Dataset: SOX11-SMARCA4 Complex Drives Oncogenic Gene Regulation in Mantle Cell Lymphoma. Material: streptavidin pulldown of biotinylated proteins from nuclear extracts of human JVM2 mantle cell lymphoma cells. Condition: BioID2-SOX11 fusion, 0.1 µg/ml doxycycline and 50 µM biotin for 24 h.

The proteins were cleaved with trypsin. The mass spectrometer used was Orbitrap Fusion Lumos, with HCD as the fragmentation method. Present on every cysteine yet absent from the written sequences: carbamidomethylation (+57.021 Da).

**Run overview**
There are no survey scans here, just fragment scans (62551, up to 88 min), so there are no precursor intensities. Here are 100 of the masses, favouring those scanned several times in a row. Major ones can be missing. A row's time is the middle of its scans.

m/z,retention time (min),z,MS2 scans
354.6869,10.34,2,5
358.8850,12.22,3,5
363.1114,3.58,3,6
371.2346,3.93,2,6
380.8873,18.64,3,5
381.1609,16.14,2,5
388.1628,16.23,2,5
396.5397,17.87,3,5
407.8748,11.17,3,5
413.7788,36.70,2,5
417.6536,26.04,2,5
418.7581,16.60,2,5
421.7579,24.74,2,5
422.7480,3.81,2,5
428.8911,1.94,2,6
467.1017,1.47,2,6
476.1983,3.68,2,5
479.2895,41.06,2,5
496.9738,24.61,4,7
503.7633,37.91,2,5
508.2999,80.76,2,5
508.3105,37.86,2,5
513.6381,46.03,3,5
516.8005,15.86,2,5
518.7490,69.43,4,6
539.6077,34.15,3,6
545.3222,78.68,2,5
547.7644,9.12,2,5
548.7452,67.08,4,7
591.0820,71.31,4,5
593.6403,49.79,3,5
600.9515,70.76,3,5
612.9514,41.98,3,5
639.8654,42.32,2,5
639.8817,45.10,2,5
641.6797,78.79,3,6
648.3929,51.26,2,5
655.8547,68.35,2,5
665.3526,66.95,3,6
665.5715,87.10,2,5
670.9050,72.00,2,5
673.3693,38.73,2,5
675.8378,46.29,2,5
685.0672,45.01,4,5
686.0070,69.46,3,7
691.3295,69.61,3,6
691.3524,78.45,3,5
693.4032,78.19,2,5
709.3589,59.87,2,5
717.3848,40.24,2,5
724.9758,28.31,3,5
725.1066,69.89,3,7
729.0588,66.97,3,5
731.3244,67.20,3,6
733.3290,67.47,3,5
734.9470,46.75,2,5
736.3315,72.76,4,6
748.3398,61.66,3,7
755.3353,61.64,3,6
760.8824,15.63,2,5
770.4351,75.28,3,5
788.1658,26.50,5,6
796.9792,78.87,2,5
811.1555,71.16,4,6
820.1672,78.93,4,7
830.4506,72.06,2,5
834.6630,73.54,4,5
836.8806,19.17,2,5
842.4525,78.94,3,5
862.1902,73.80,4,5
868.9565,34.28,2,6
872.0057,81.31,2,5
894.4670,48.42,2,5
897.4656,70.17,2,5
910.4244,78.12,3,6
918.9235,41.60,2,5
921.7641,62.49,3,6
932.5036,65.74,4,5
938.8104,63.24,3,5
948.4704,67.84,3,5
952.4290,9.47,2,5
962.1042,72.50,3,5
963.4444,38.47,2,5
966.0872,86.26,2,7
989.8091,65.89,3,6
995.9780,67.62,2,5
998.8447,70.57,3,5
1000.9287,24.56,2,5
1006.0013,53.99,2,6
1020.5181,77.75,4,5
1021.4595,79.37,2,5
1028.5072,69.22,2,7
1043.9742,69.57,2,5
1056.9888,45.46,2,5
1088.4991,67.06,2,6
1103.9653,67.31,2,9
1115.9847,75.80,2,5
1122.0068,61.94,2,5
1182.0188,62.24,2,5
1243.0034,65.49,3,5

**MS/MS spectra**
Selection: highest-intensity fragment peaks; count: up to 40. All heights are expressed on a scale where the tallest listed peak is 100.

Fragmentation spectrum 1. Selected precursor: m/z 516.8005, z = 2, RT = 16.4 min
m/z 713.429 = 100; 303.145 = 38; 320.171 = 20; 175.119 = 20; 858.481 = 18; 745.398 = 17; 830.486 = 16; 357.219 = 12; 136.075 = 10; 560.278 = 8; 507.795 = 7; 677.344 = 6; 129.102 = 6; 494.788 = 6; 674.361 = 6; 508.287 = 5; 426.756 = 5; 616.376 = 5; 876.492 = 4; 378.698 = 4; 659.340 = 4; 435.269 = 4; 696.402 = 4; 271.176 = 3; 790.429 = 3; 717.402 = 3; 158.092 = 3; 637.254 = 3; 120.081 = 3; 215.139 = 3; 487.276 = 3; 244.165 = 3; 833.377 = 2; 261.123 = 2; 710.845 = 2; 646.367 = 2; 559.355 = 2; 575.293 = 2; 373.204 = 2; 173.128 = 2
Interpretation: YRPGTVALR
Conf.: near certain
Marked peaks: 136.075 -> imm(Y); 158.092 -> y1-NH3; 175.119 -> y1; 271.176 -> y2-NH3; 303.145 -> b2-NH3; 320.171 -> b2; 357.219 -> y7 2+; 373.204 -> b7 2+; 426.756 -> y8-NH3 2+; 435.269 -> y8 2+; 507.795 -> precursor-H2O 2+; 508.287 -> precursor-NH3 2+; 559.355 -> y5; 575.293 -> b5; 616.376 -> y6; 646.367 -> a6; 674.361 -> b6; 696.402 -> y7-NH3; 713.429 -> y7; 717.402 -> a7; 745.398 -> b7; 830.486 -> a8; 858.481 -> b8

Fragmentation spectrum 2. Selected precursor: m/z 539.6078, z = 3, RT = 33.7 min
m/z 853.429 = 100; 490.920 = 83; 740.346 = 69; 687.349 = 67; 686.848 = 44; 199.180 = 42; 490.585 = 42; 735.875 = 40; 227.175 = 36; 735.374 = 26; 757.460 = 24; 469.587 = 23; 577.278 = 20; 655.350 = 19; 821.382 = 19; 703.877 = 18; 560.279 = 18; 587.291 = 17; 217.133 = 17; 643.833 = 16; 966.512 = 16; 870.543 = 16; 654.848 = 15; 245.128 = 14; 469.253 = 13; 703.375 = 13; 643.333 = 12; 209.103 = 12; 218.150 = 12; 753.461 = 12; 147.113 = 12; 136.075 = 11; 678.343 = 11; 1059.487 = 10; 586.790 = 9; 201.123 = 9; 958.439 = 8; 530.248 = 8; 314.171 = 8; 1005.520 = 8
Interpretation: FPSLLTHNENM[+15.9949]VAK
Conf.: near certain
Marked peaks: 147.113 -> y1; 201.123 -> y2-NH3; 217.133 -> a2; 218.150 -> y2; 245.128 -> b2; 490.585 -> y13 3+; 530.248 -> y9 2+; 586.790 -> y10 2+; 643.333 -> y11 2+; 643.833 -> y11 2+ M+1; 654.848 -> y12-CH4SO 2+; 655.350 -> y12-CH4SO 2+ M+1; 686.848 -> y12 2+; 687.349 -> y12 2+ M+1; 703.375 -> y13-CH4SO 2+; 703.877 -> y13-CH4SO 2+ M+1; 735.374 -> y13 2+; 735.875 -> y13 2+ M+1; 821.382 -> y7; 958.439 -> y8; 1059.487 -> y9

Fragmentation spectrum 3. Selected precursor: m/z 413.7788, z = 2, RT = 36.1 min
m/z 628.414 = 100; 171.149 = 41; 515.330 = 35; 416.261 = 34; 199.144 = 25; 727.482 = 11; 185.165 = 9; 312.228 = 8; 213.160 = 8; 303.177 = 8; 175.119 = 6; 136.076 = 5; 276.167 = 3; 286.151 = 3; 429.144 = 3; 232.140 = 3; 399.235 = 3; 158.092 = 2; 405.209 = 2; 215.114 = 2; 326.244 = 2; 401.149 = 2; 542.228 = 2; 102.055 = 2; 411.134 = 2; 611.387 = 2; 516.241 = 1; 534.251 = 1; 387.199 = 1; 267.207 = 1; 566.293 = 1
Interpretation: VVLVLAGR
Conf.: near certain
Marked peaks: 158.092 -> y1-NH3; 171.149 -> a2; 175.119 -> y1; 185.165 -> VL-CO internal; 199.144 -> b2; 213.160 -> VL internal; 215.114 -> y2-NH3; 232.140 -> y2; 286.151 -> y3-NH3; 303.177 -> y3; 312.228 -> b3; 326.244 -> LVL internal; 399.235 -> y4-NH3; 416.261 -> y4; 515.330 -> y5; 611.387 -> y6-NH3; 628.414 -> y6; 727.482 -> y7

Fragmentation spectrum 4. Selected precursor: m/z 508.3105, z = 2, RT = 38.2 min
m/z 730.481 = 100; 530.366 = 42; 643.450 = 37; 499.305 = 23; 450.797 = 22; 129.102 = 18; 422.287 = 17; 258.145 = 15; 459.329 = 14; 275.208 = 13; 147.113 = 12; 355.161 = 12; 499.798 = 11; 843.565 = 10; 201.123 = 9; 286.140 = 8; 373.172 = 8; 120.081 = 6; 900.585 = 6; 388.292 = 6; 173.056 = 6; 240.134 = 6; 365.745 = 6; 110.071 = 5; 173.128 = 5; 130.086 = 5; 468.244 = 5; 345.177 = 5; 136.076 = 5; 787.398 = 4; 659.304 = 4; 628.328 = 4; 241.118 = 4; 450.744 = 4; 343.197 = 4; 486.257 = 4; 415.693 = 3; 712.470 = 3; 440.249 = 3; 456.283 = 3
Interpretation: LEISNAIKK
Conf.: near certain
Marked peaks: 129.102 -> y1-H2O; 130.086 -> y1-NH3; 147.113 -> y1; 275.208 -> y2; 388.292 -> y3; 459.329 -> y4; 499.305 -> precursor-H2O 2+; 499.798 -> precursor-NH3 2+; 628.328 -> b6

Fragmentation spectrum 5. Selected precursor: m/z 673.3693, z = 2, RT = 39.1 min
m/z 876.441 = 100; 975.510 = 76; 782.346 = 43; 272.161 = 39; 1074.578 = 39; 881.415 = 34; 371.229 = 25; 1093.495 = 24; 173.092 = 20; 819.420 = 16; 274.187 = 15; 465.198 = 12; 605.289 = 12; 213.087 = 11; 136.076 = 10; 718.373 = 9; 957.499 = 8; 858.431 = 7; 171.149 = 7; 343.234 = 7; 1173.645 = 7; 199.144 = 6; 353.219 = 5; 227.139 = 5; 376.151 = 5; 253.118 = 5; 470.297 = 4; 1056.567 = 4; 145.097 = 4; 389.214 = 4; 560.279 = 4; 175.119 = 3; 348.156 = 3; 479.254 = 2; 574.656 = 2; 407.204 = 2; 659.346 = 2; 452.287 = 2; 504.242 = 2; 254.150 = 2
Interpretation: TAVVVGTITDDVR
Conf.: near certain
Marked peaks: 145.097 -> a2; 171.149 -> VV-CO internal; 173.092 -> b2; 175.119 -> y1; 199.144 -> VV internal; 254.150 -> b3-H2O; 272.161 -> b3; 274.187 -> y2; 343.234 -> a4; 353.219 -> b4-H2O; 371.229 -> b4; 389.214 -> y3; 452.287 -> b5-H2O; 470.297 -> b5; 479.254 -> y9-H2O 2+; 504.242 -> y4; 605.289 -> y5; 718.373 -> y6; 819.420 -> y7; 858.431 -> y8-H2O; 876.441 -> y8; 957.499 -> y9-H2O; 975.510 -> y9; 1056.567 -> y10-H2O; 1074.578 -> y10; 1173.645 -> y11

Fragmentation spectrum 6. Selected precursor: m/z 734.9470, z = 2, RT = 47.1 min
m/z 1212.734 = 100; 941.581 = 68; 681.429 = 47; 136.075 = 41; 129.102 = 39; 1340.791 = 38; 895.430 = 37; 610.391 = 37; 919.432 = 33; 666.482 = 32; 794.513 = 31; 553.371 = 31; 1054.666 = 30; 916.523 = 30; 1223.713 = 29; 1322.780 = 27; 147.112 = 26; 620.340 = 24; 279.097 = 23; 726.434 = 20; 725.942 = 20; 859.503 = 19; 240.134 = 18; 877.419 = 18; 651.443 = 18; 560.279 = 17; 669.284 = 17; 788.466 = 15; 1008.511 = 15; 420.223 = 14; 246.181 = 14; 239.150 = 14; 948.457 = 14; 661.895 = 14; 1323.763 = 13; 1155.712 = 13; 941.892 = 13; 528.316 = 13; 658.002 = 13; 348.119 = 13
Interpretation: KQGTIFLAGPPLVK
Conf.: near certain
Marked peaks: 129.102 -> y1-H2O; 147.112 -> y1; 239.150 -> b2-H2O; 240.134 -> b2-NH3; 246.181 -> y2; 528.316 -> b5; 553.371 -> y5; 610.391 -> y6; 661.895 -> b13 2+; 681.429 -> y7; 725.942 -> precursor-H2O 2+; 726.434 -> precursor-NH3 2+; 788.466 -> b7; 794.513 -> y8; 859.503 -> b8; 916.523 -> b9; 941.581 -> y9; 1054.666 -> y10; 1155.712 -> y11; 1212.734 -> y12; 1223.713 -> b12; 1322.780 -> b13; 1323.763 -> y13-NH3; 1340.791 -> y13

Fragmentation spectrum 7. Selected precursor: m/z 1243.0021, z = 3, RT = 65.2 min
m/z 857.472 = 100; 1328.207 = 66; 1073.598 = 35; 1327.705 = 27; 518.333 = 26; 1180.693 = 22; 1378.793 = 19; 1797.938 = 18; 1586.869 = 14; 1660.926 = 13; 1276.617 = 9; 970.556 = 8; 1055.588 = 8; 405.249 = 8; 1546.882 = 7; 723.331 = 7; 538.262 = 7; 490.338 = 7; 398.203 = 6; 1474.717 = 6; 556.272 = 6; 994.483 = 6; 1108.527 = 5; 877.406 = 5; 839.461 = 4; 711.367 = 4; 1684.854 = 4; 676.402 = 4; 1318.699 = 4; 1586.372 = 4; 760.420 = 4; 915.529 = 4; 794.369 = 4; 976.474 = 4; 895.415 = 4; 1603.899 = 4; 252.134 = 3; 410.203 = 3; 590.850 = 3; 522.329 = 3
Interpretation: ASPATQPPPLLPPSATGPDATVGGPAPTPLLPPSATASVK
Conf.: very likely
Marked peaks: 398.203 -> PATQ internal; 405.249 -> PPPL internal; 410.203 -> b5-H2O; 518.333 -> PPPLL internal; 522.329 -> PTPLL internal; 538.262 -> b6-H2O; 556.272 -> b6; 590.850 -> y12 2+; 760.420 -> y8; 839.461 -> y9-H2O; 857.472 -> y9; 970.556 -> y10; 1055.588 -> b11-H2O; 1073.598 -> b11; 1180.693 -> y12; 1318.699 -> y29-H2O 2+; 1327.705 -> y29 2+; 1328.207 -> y29 2+ M+1; 1378.793 -> y14; 1546.882 -> y16; 1586.372 -> y34 2+; 1586.869 -> y17-NH3; 1603.899 -> y17; 1660.926 -> y18

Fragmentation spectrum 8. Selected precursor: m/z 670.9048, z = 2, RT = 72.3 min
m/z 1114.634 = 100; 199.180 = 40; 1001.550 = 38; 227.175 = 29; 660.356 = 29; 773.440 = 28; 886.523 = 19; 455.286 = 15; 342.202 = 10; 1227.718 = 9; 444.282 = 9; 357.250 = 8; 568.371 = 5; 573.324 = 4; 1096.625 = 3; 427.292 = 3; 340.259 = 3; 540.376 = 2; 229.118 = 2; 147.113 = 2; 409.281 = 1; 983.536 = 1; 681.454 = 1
Interpretation: IILDLISESPIK
Conf.: near certain
Marked peaks: 147.113 -> y1; 199.180 -> a2; 227.175 -> b2; 229.118 -> LD internal; 340.259 -> b3; 342.202 -> ILD internal; 357.250 -> y3; 427.292 -> a4; 444.282 -> y4; 455.286 -> b4; 540.376 -> a5; 568.371 -> b5; 573.324 -> y5; 660.356 -> y6; 681.454 -> b6; 773.440 -> y7; 886.523 -> y8; 983.536 -> y9-H2O; 1001.550 -> y9; 1096.625 -> y10-H2O; 1114.634 -> y10; 1227.718 -> y11

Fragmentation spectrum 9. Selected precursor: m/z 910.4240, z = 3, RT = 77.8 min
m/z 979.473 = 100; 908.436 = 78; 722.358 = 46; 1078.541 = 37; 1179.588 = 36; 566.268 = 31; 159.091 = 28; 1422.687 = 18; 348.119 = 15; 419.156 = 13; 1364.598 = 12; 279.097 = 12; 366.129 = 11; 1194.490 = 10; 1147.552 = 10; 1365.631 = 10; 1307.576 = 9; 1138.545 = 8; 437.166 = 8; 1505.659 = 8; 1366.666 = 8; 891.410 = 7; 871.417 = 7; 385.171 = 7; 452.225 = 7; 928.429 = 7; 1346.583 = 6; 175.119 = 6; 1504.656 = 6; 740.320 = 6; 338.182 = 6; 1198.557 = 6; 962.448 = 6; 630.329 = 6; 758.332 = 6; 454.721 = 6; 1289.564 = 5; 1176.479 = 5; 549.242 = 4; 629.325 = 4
Interpretation: YDSAPATDGSGTALGWTVAWK[+27.9949]NNYR
Conf.: very likely
Marked peaks: 159.091 -> imm(W); 175.119 -> y1; 279.097 -> b2; 338.182 -> y2; 348.119 -> b3-H2O; 366.129 -> b3; 385.171 -> PATD internal; 419.156 -> b4-H2O; 437.166 -> b4; 452.225 -> y3; 454.721 -> y6 2+; 549.242 -> y4-NH3; 566.268 -> y4; 722.358 -> y5; 891.410 -> y6-NH3; 908.436 -> y6; 962.448 -> y7-NH3; 979.473 -> y7; 1078.541 -> y8; 1138.545 -> y21-NH3 2+; 1176.479 -> b13-H2O; 1179.588 -> y9; 1194.490 -> b13; 1289.564 -> b14-H2O; 1307.576 -> b14; 1346.583 -> b15-H2O; 1364.598 -> b15; 1422.687 -> y11

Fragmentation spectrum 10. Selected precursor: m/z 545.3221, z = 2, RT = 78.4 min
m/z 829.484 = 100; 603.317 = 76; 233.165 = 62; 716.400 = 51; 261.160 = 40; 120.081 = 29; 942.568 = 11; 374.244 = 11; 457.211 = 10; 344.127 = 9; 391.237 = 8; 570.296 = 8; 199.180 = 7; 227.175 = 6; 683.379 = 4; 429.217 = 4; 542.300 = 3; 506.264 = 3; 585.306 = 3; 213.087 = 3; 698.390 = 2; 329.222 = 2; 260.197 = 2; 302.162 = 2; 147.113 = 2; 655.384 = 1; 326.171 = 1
Interpretation: FLILPDMLK
Conf.: near certain
Marked peaks: 120.081 -> imm(F); 147.113 -> y1; 199.180 -> LI-CO internal; 213.087 -> PD internal; 227.175 -> LI internal; 233.165 -> a2; 260.197 -> y2; 261.160 -> b2; 302.162 -> y5 2+; 326.171 -> LPD internal; 344.127 -> PDM internal; 374.244 -> b3; 391.237 -> y3; 457.211 -> LPDM internal; 506.264 -> y4; 585.306 -> y5-H2O; 603.317 -> y5; 698.390 -> y6-H2O; 716.400 -> y6; 829.484 -> y7; 942.568 -> y8

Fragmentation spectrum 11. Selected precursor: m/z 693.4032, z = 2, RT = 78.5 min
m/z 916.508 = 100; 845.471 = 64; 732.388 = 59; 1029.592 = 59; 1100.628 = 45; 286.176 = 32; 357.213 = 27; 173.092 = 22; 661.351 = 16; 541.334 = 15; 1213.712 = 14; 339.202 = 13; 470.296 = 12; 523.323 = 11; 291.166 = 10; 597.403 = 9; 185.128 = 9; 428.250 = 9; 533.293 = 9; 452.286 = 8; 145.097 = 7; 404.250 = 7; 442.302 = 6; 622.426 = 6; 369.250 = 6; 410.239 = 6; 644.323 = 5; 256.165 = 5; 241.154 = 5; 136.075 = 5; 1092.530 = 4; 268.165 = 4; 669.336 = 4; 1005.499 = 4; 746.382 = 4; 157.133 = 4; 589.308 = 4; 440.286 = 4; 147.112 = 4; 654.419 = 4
Interpretation: TALALAIAQELGSK
Conf.: near certain
Marked peaks: 145.097 -> a2; 147.112 -> y1; 157.133 -> AL-CO internal; 173.092 -> b2; 185.128 -> AL internal; 256.165 -> ALA internal; 268.165 -> b3-H2O; 286.176 -> b3; 291.166 -> y3; 339.202 -> b4-H2O; 357.213 -> b4; 369.250 -> ALAL internal; 404.250 -> y4; 442.302 -> a5; 452.286 -> b5-H2O; 470.296 -> b5; 523.323 -> b6-H2O; 533.293 -> y5; 541.334 -> b6; 644.323 -> y6-NH3; 654.419 -> b7; 661.351 -> y6; 732.388 -> y7; 845.471 -> y8; 916.508 -> y9; 1029.592 -> y10; 1100.628 -> y11; 1213.712 -> y12

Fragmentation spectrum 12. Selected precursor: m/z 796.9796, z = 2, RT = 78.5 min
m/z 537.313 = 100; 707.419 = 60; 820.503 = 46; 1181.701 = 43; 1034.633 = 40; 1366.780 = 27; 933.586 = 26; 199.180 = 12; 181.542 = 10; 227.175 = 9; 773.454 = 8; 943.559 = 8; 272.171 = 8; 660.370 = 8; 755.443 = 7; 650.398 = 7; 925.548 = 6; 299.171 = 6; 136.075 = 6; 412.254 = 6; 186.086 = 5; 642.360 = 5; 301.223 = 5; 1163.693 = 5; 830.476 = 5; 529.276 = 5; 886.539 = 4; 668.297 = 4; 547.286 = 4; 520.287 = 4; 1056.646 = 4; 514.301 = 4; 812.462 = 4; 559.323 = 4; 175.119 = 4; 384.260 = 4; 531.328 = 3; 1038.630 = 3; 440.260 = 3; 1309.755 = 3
Interpretation: LLGQFTLIGIPPAPR
Conf.: near certain
Marked peaks: 175.119 -> y1; 186.086 -> GQ internal; 199.180 -> a2; 227.175 -> b2; 272.171 -> y2; 299.171 -> LGQ internal; 384.260 -> a4; 412.254 -> b4; 440.260 -> y4; 520.287 -> y5-NH3; 531.328 -> a5; 537.313 -> y5; 559.323 -> b5; 642.360 -> b6-H2O; 650.398 -> y6; 660.370 -> b6; 707.419 -> y7; 755.443 -> b7-H2O; 773.454 -> b7; 820.503 -> y8; 886.539 -> b8; 925.548 -> b9-H2O; 933.586 -> y9; 943.559 -> b9; 1034.633 -> y10; 1038.630 -> b10-H2O; 1056.646 -> b10; 1163.693 -> y11-H2O; 1181.701 -> y11; 1309.755 -> y12; 1366.780 -> y13

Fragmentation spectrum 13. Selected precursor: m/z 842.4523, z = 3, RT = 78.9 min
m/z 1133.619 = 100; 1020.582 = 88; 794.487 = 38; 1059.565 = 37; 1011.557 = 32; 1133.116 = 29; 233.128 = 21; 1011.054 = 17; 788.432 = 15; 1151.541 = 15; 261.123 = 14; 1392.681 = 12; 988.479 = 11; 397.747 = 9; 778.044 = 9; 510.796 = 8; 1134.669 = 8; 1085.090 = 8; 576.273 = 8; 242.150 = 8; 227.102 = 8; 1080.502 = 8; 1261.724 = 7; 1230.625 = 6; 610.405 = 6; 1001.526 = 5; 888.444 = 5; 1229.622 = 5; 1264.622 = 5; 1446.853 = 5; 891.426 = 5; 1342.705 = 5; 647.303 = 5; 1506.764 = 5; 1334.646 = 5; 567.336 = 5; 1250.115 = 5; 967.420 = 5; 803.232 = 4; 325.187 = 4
Interpretation: YPPFPSDYLALQLPEPSPLRPK
Conf.: very likely
Marked peaks: 227.102 -> PE internal; 233.128 -> a2; 242.150 -> LQ internal; 261.123 -> b2; 397.747 -> y7 2+; 510.796 -> y9 2+; 567.336 -> y10 2+; 610.405 -> y5; 647.303 -> PSDYLA internal; 794.487 -> y7; 967.420 -> b8; 1011.054 -> y18 2+; 1011.557 -> y18 2+ M+1; 1020.582 -> y9; 1080.502 -> b9; 1133.116 -> y20 2+; 1151.541 -> b10; 1261.724 -> y11; 1264.622 -> b11; 1392.681 -> b12

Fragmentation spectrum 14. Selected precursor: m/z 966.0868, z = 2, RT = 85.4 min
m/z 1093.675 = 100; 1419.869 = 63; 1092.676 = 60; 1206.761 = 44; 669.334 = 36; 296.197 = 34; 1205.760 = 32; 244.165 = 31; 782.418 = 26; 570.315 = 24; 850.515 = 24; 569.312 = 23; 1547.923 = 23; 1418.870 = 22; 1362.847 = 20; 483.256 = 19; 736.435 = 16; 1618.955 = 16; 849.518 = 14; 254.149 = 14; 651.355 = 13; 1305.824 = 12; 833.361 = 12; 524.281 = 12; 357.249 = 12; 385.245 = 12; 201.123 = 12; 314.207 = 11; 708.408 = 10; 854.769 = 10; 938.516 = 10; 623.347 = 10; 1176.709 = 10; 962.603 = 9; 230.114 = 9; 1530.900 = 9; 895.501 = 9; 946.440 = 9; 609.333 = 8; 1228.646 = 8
Interpretation: VTIAQGGVLPNIQAVLLPK
Conf.: near certain
Marked peaks: 201.123 -> b2; 244.165 -> y2; 296.197 -> b3-H2O; 314.207 -> b3; 357.249 -> y3; 385.245 -> b4; 524.281 -> PNIQA internal; 609.333 -> b7-H2O; 623.347 -> PNIQAV internal; 708.408 -> b8-H2O; 1092.676 -> y10; 1205.760 -> y11; 1206.761 -> y11 M+1; 1418.870 -> y14

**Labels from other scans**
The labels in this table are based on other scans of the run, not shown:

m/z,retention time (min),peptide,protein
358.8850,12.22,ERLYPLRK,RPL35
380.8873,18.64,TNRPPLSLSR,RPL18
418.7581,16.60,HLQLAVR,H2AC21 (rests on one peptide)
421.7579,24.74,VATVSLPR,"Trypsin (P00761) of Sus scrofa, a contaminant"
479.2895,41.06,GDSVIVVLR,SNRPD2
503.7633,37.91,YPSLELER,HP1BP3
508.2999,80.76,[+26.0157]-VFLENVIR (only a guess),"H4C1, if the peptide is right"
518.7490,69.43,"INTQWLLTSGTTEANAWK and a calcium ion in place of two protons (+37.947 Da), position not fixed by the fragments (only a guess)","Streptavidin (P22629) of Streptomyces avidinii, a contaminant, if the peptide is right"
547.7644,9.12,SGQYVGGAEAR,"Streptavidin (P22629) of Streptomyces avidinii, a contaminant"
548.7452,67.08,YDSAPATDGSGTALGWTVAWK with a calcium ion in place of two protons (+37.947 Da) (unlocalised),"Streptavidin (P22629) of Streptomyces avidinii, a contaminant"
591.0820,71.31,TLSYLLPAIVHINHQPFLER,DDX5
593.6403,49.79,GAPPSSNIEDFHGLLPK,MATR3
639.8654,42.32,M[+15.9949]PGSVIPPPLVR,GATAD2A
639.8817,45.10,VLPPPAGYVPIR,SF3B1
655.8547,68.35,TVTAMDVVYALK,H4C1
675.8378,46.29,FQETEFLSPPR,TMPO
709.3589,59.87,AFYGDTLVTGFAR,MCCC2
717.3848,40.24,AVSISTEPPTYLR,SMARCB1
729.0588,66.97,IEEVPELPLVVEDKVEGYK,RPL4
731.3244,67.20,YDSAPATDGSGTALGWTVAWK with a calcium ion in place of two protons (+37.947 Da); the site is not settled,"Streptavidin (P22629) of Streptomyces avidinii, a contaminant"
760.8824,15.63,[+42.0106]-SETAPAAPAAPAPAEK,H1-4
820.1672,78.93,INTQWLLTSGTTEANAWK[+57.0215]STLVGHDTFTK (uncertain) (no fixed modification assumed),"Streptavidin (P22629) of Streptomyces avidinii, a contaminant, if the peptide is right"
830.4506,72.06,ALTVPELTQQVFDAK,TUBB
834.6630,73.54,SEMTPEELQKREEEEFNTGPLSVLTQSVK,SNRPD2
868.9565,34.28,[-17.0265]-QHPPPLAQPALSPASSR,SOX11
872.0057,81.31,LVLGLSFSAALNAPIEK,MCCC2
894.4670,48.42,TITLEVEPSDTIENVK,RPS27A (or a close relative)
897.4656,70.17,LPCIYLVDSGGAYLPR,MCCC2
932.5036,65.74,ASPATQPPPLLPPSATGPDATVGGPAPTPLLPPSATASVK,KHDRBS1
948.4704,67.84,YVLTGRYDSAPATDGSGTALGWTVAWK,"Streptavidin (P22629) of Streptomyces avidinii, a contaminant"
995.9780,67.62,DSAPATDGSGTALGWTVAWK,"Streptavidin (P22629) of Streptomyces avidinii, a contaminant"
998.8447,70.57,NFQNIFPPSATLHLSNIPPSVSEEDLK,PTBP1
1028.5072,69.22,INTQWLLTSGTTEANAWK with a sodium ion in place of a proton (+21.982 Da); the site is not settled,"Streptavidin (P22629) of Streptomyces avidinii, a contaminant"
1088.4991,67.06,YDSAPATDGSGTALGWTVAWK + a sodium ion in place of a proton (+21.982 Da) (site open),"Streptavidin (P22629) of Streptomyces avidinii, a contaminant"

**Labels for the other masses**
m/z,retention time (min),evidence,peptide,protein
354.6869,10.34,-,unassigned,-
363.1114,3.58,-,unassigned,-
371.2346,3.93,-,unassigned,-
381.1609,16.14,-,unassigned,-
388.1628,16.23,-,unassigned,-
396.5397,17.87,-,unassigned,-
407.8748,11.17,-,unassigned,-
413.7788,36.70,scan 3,VVLVLAGR,RPL27
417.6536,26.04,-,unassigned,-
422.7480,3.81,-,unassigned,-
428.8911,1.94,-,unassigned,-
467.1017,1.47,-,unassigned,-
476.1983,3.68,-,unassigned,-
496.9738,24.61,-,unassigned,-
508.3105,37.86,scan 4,LEISNAIKK,SP140L
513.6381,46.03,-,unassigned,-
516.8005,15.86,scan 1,YRPGTVALR,H3C1 (or a close relative)
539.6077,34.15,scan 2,FPSLLTHNENM[+15.9949]VAK,RPL10A
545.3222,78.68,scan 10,FLILPDMLK,SNRPD3
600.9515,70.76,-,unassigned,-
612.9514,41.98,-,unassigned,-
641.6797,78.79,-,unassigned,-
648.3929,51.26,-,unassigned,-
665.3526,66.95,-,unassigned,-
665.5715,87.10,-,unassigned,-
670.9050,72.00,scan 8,IILDLISESPIK,HNRNPK
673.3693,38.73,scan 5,TAVVVGTITDDVR,RPL18
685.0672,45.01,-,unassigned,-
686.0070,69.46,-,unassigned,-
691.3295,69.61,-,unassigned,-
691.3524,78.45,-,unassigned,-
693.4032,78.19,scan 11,TALALAIAQELGSK,RUVBL1
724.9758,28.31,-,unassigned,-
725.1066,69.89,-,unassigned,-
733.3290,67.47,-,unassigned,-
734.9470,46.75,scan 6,KQGTIFLAGPPLVK,MCCC2
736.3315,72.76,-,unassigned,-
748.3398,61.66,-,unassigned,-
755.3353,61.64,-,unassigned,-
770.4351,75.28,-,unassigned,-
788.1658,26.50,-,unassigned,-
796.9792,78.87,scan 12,LLGQFTLIGIPPAPR,HSPA9
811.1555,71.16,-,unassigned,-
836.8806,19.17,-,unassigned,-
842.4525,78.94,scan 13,YPPFPSDYLALQLPEPSPLRPK,INO80E
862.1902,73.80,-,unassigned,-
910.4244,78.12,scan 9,YDSAPATDGSGTALGWTVAWK[+27.9949]NNYR,"Streptavidin (P22629) of Streptomyces avidinii, a contaminant"
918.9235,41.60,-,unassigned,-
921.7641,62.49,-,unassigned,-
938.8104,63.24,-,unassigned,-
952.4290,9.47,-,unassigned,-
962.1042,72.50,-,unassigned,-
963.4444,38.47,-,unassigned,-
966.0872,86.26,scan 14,VTIAQGGVLPNIQAVLLPK,H2AC12 (or a close relative)
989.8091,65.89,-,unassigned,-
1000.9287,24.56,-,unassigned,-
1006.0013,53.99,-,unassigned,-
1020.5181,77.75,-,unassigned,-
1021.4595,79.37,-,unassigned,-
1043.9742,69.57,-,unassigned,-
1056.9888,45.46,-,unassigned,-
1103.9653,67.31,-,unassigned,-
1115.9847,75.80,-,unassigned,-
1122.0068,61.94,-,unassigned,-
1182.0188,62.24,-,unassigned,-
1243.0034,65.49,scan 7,ASPATQPPPLLPPSATGPDATVGGPAPTPLLPPSATASVK,KHDRBS1

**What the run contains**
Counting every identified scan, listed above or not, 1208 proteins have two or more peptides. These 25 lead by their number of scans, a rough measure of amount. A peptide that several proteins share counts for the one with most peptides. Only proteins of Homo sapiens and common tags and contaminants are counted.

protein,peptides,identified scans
"Streptavidin (P22629, Streptomyces avidinii), a common contaminant",78,1721
"Histone H4 (H4C1, P62805)",27,295
"Histone H2B type 1-D (H2BC5, P58876)",24,206
"Methylcrotonoyl-CoA carboxylase beta chain, mitochondrial (MCCC2, Q9HCC0)",40,199
"Large ribosomal subunit protein uL4 (RPL4, P36578)",40,167
"Vimentin (VIM, P08670)",55,165
"Probable ATP-dependent RNA helicase DDX5 (DDX5, P17844)",50,162
"Chromodomain-helicase-DNA-binding protein 4 (CHD4, Q14839)",70,161
"Structural maintenance of chromosomes flexible hinge domain-containing protein 1 (SMCHD1, A6NHR9)",86,157
"Histone H2A type 1-H (H2AC12, Q96KK5) (or a close relative)",20,156
"Heterogeneous nuclear ribonucleoprotein A1 (HNRNPA1, P09651)",32,145
"Heterogeneous nuclear ribonucleoproteins A2/B1 (HNRNPA2B1, P22626)",26,135
"Histone H3.1 (H3C1, P68431)",21,135
"Heterogeneous nuclear ribonucleoprotein K (HNRNPK, P61978)",27,129
"Splicing factor 3B subunit 1 (SF3B1, O75533)",61,124
"Metastasis-associated protein MTA2 (MTA2, O94776)",40,123
"Pre-mRNA-processing-splicing factor 8 (PRPF8, Q6P2Q9)",79,122
"Nucleolin (NCL, P19338)",44,122
"Heterogeneous nuclear ribonucleoprotein A3 (HNRNPA3, P51991)",31,122
"Histone H1.4 (H1-4, P10412)",26,121
"116 kDa U5 small nuclear ribonucleoprotein component (EFTUD2, Q15029)",51,116
"Nucleophosmin (NPM1, P06748)",25,116
"Methylcrotonoyl-CoA carboxylase subunit alpha, mitochondrial (MCCC1, Q96RQ3)",35,115
"RuvB-like 1 (RUVBL1, Q9Y265)",35,114
"Nuclear mitotic apparatus protein 1 (NUMA1, Q14980)",73,113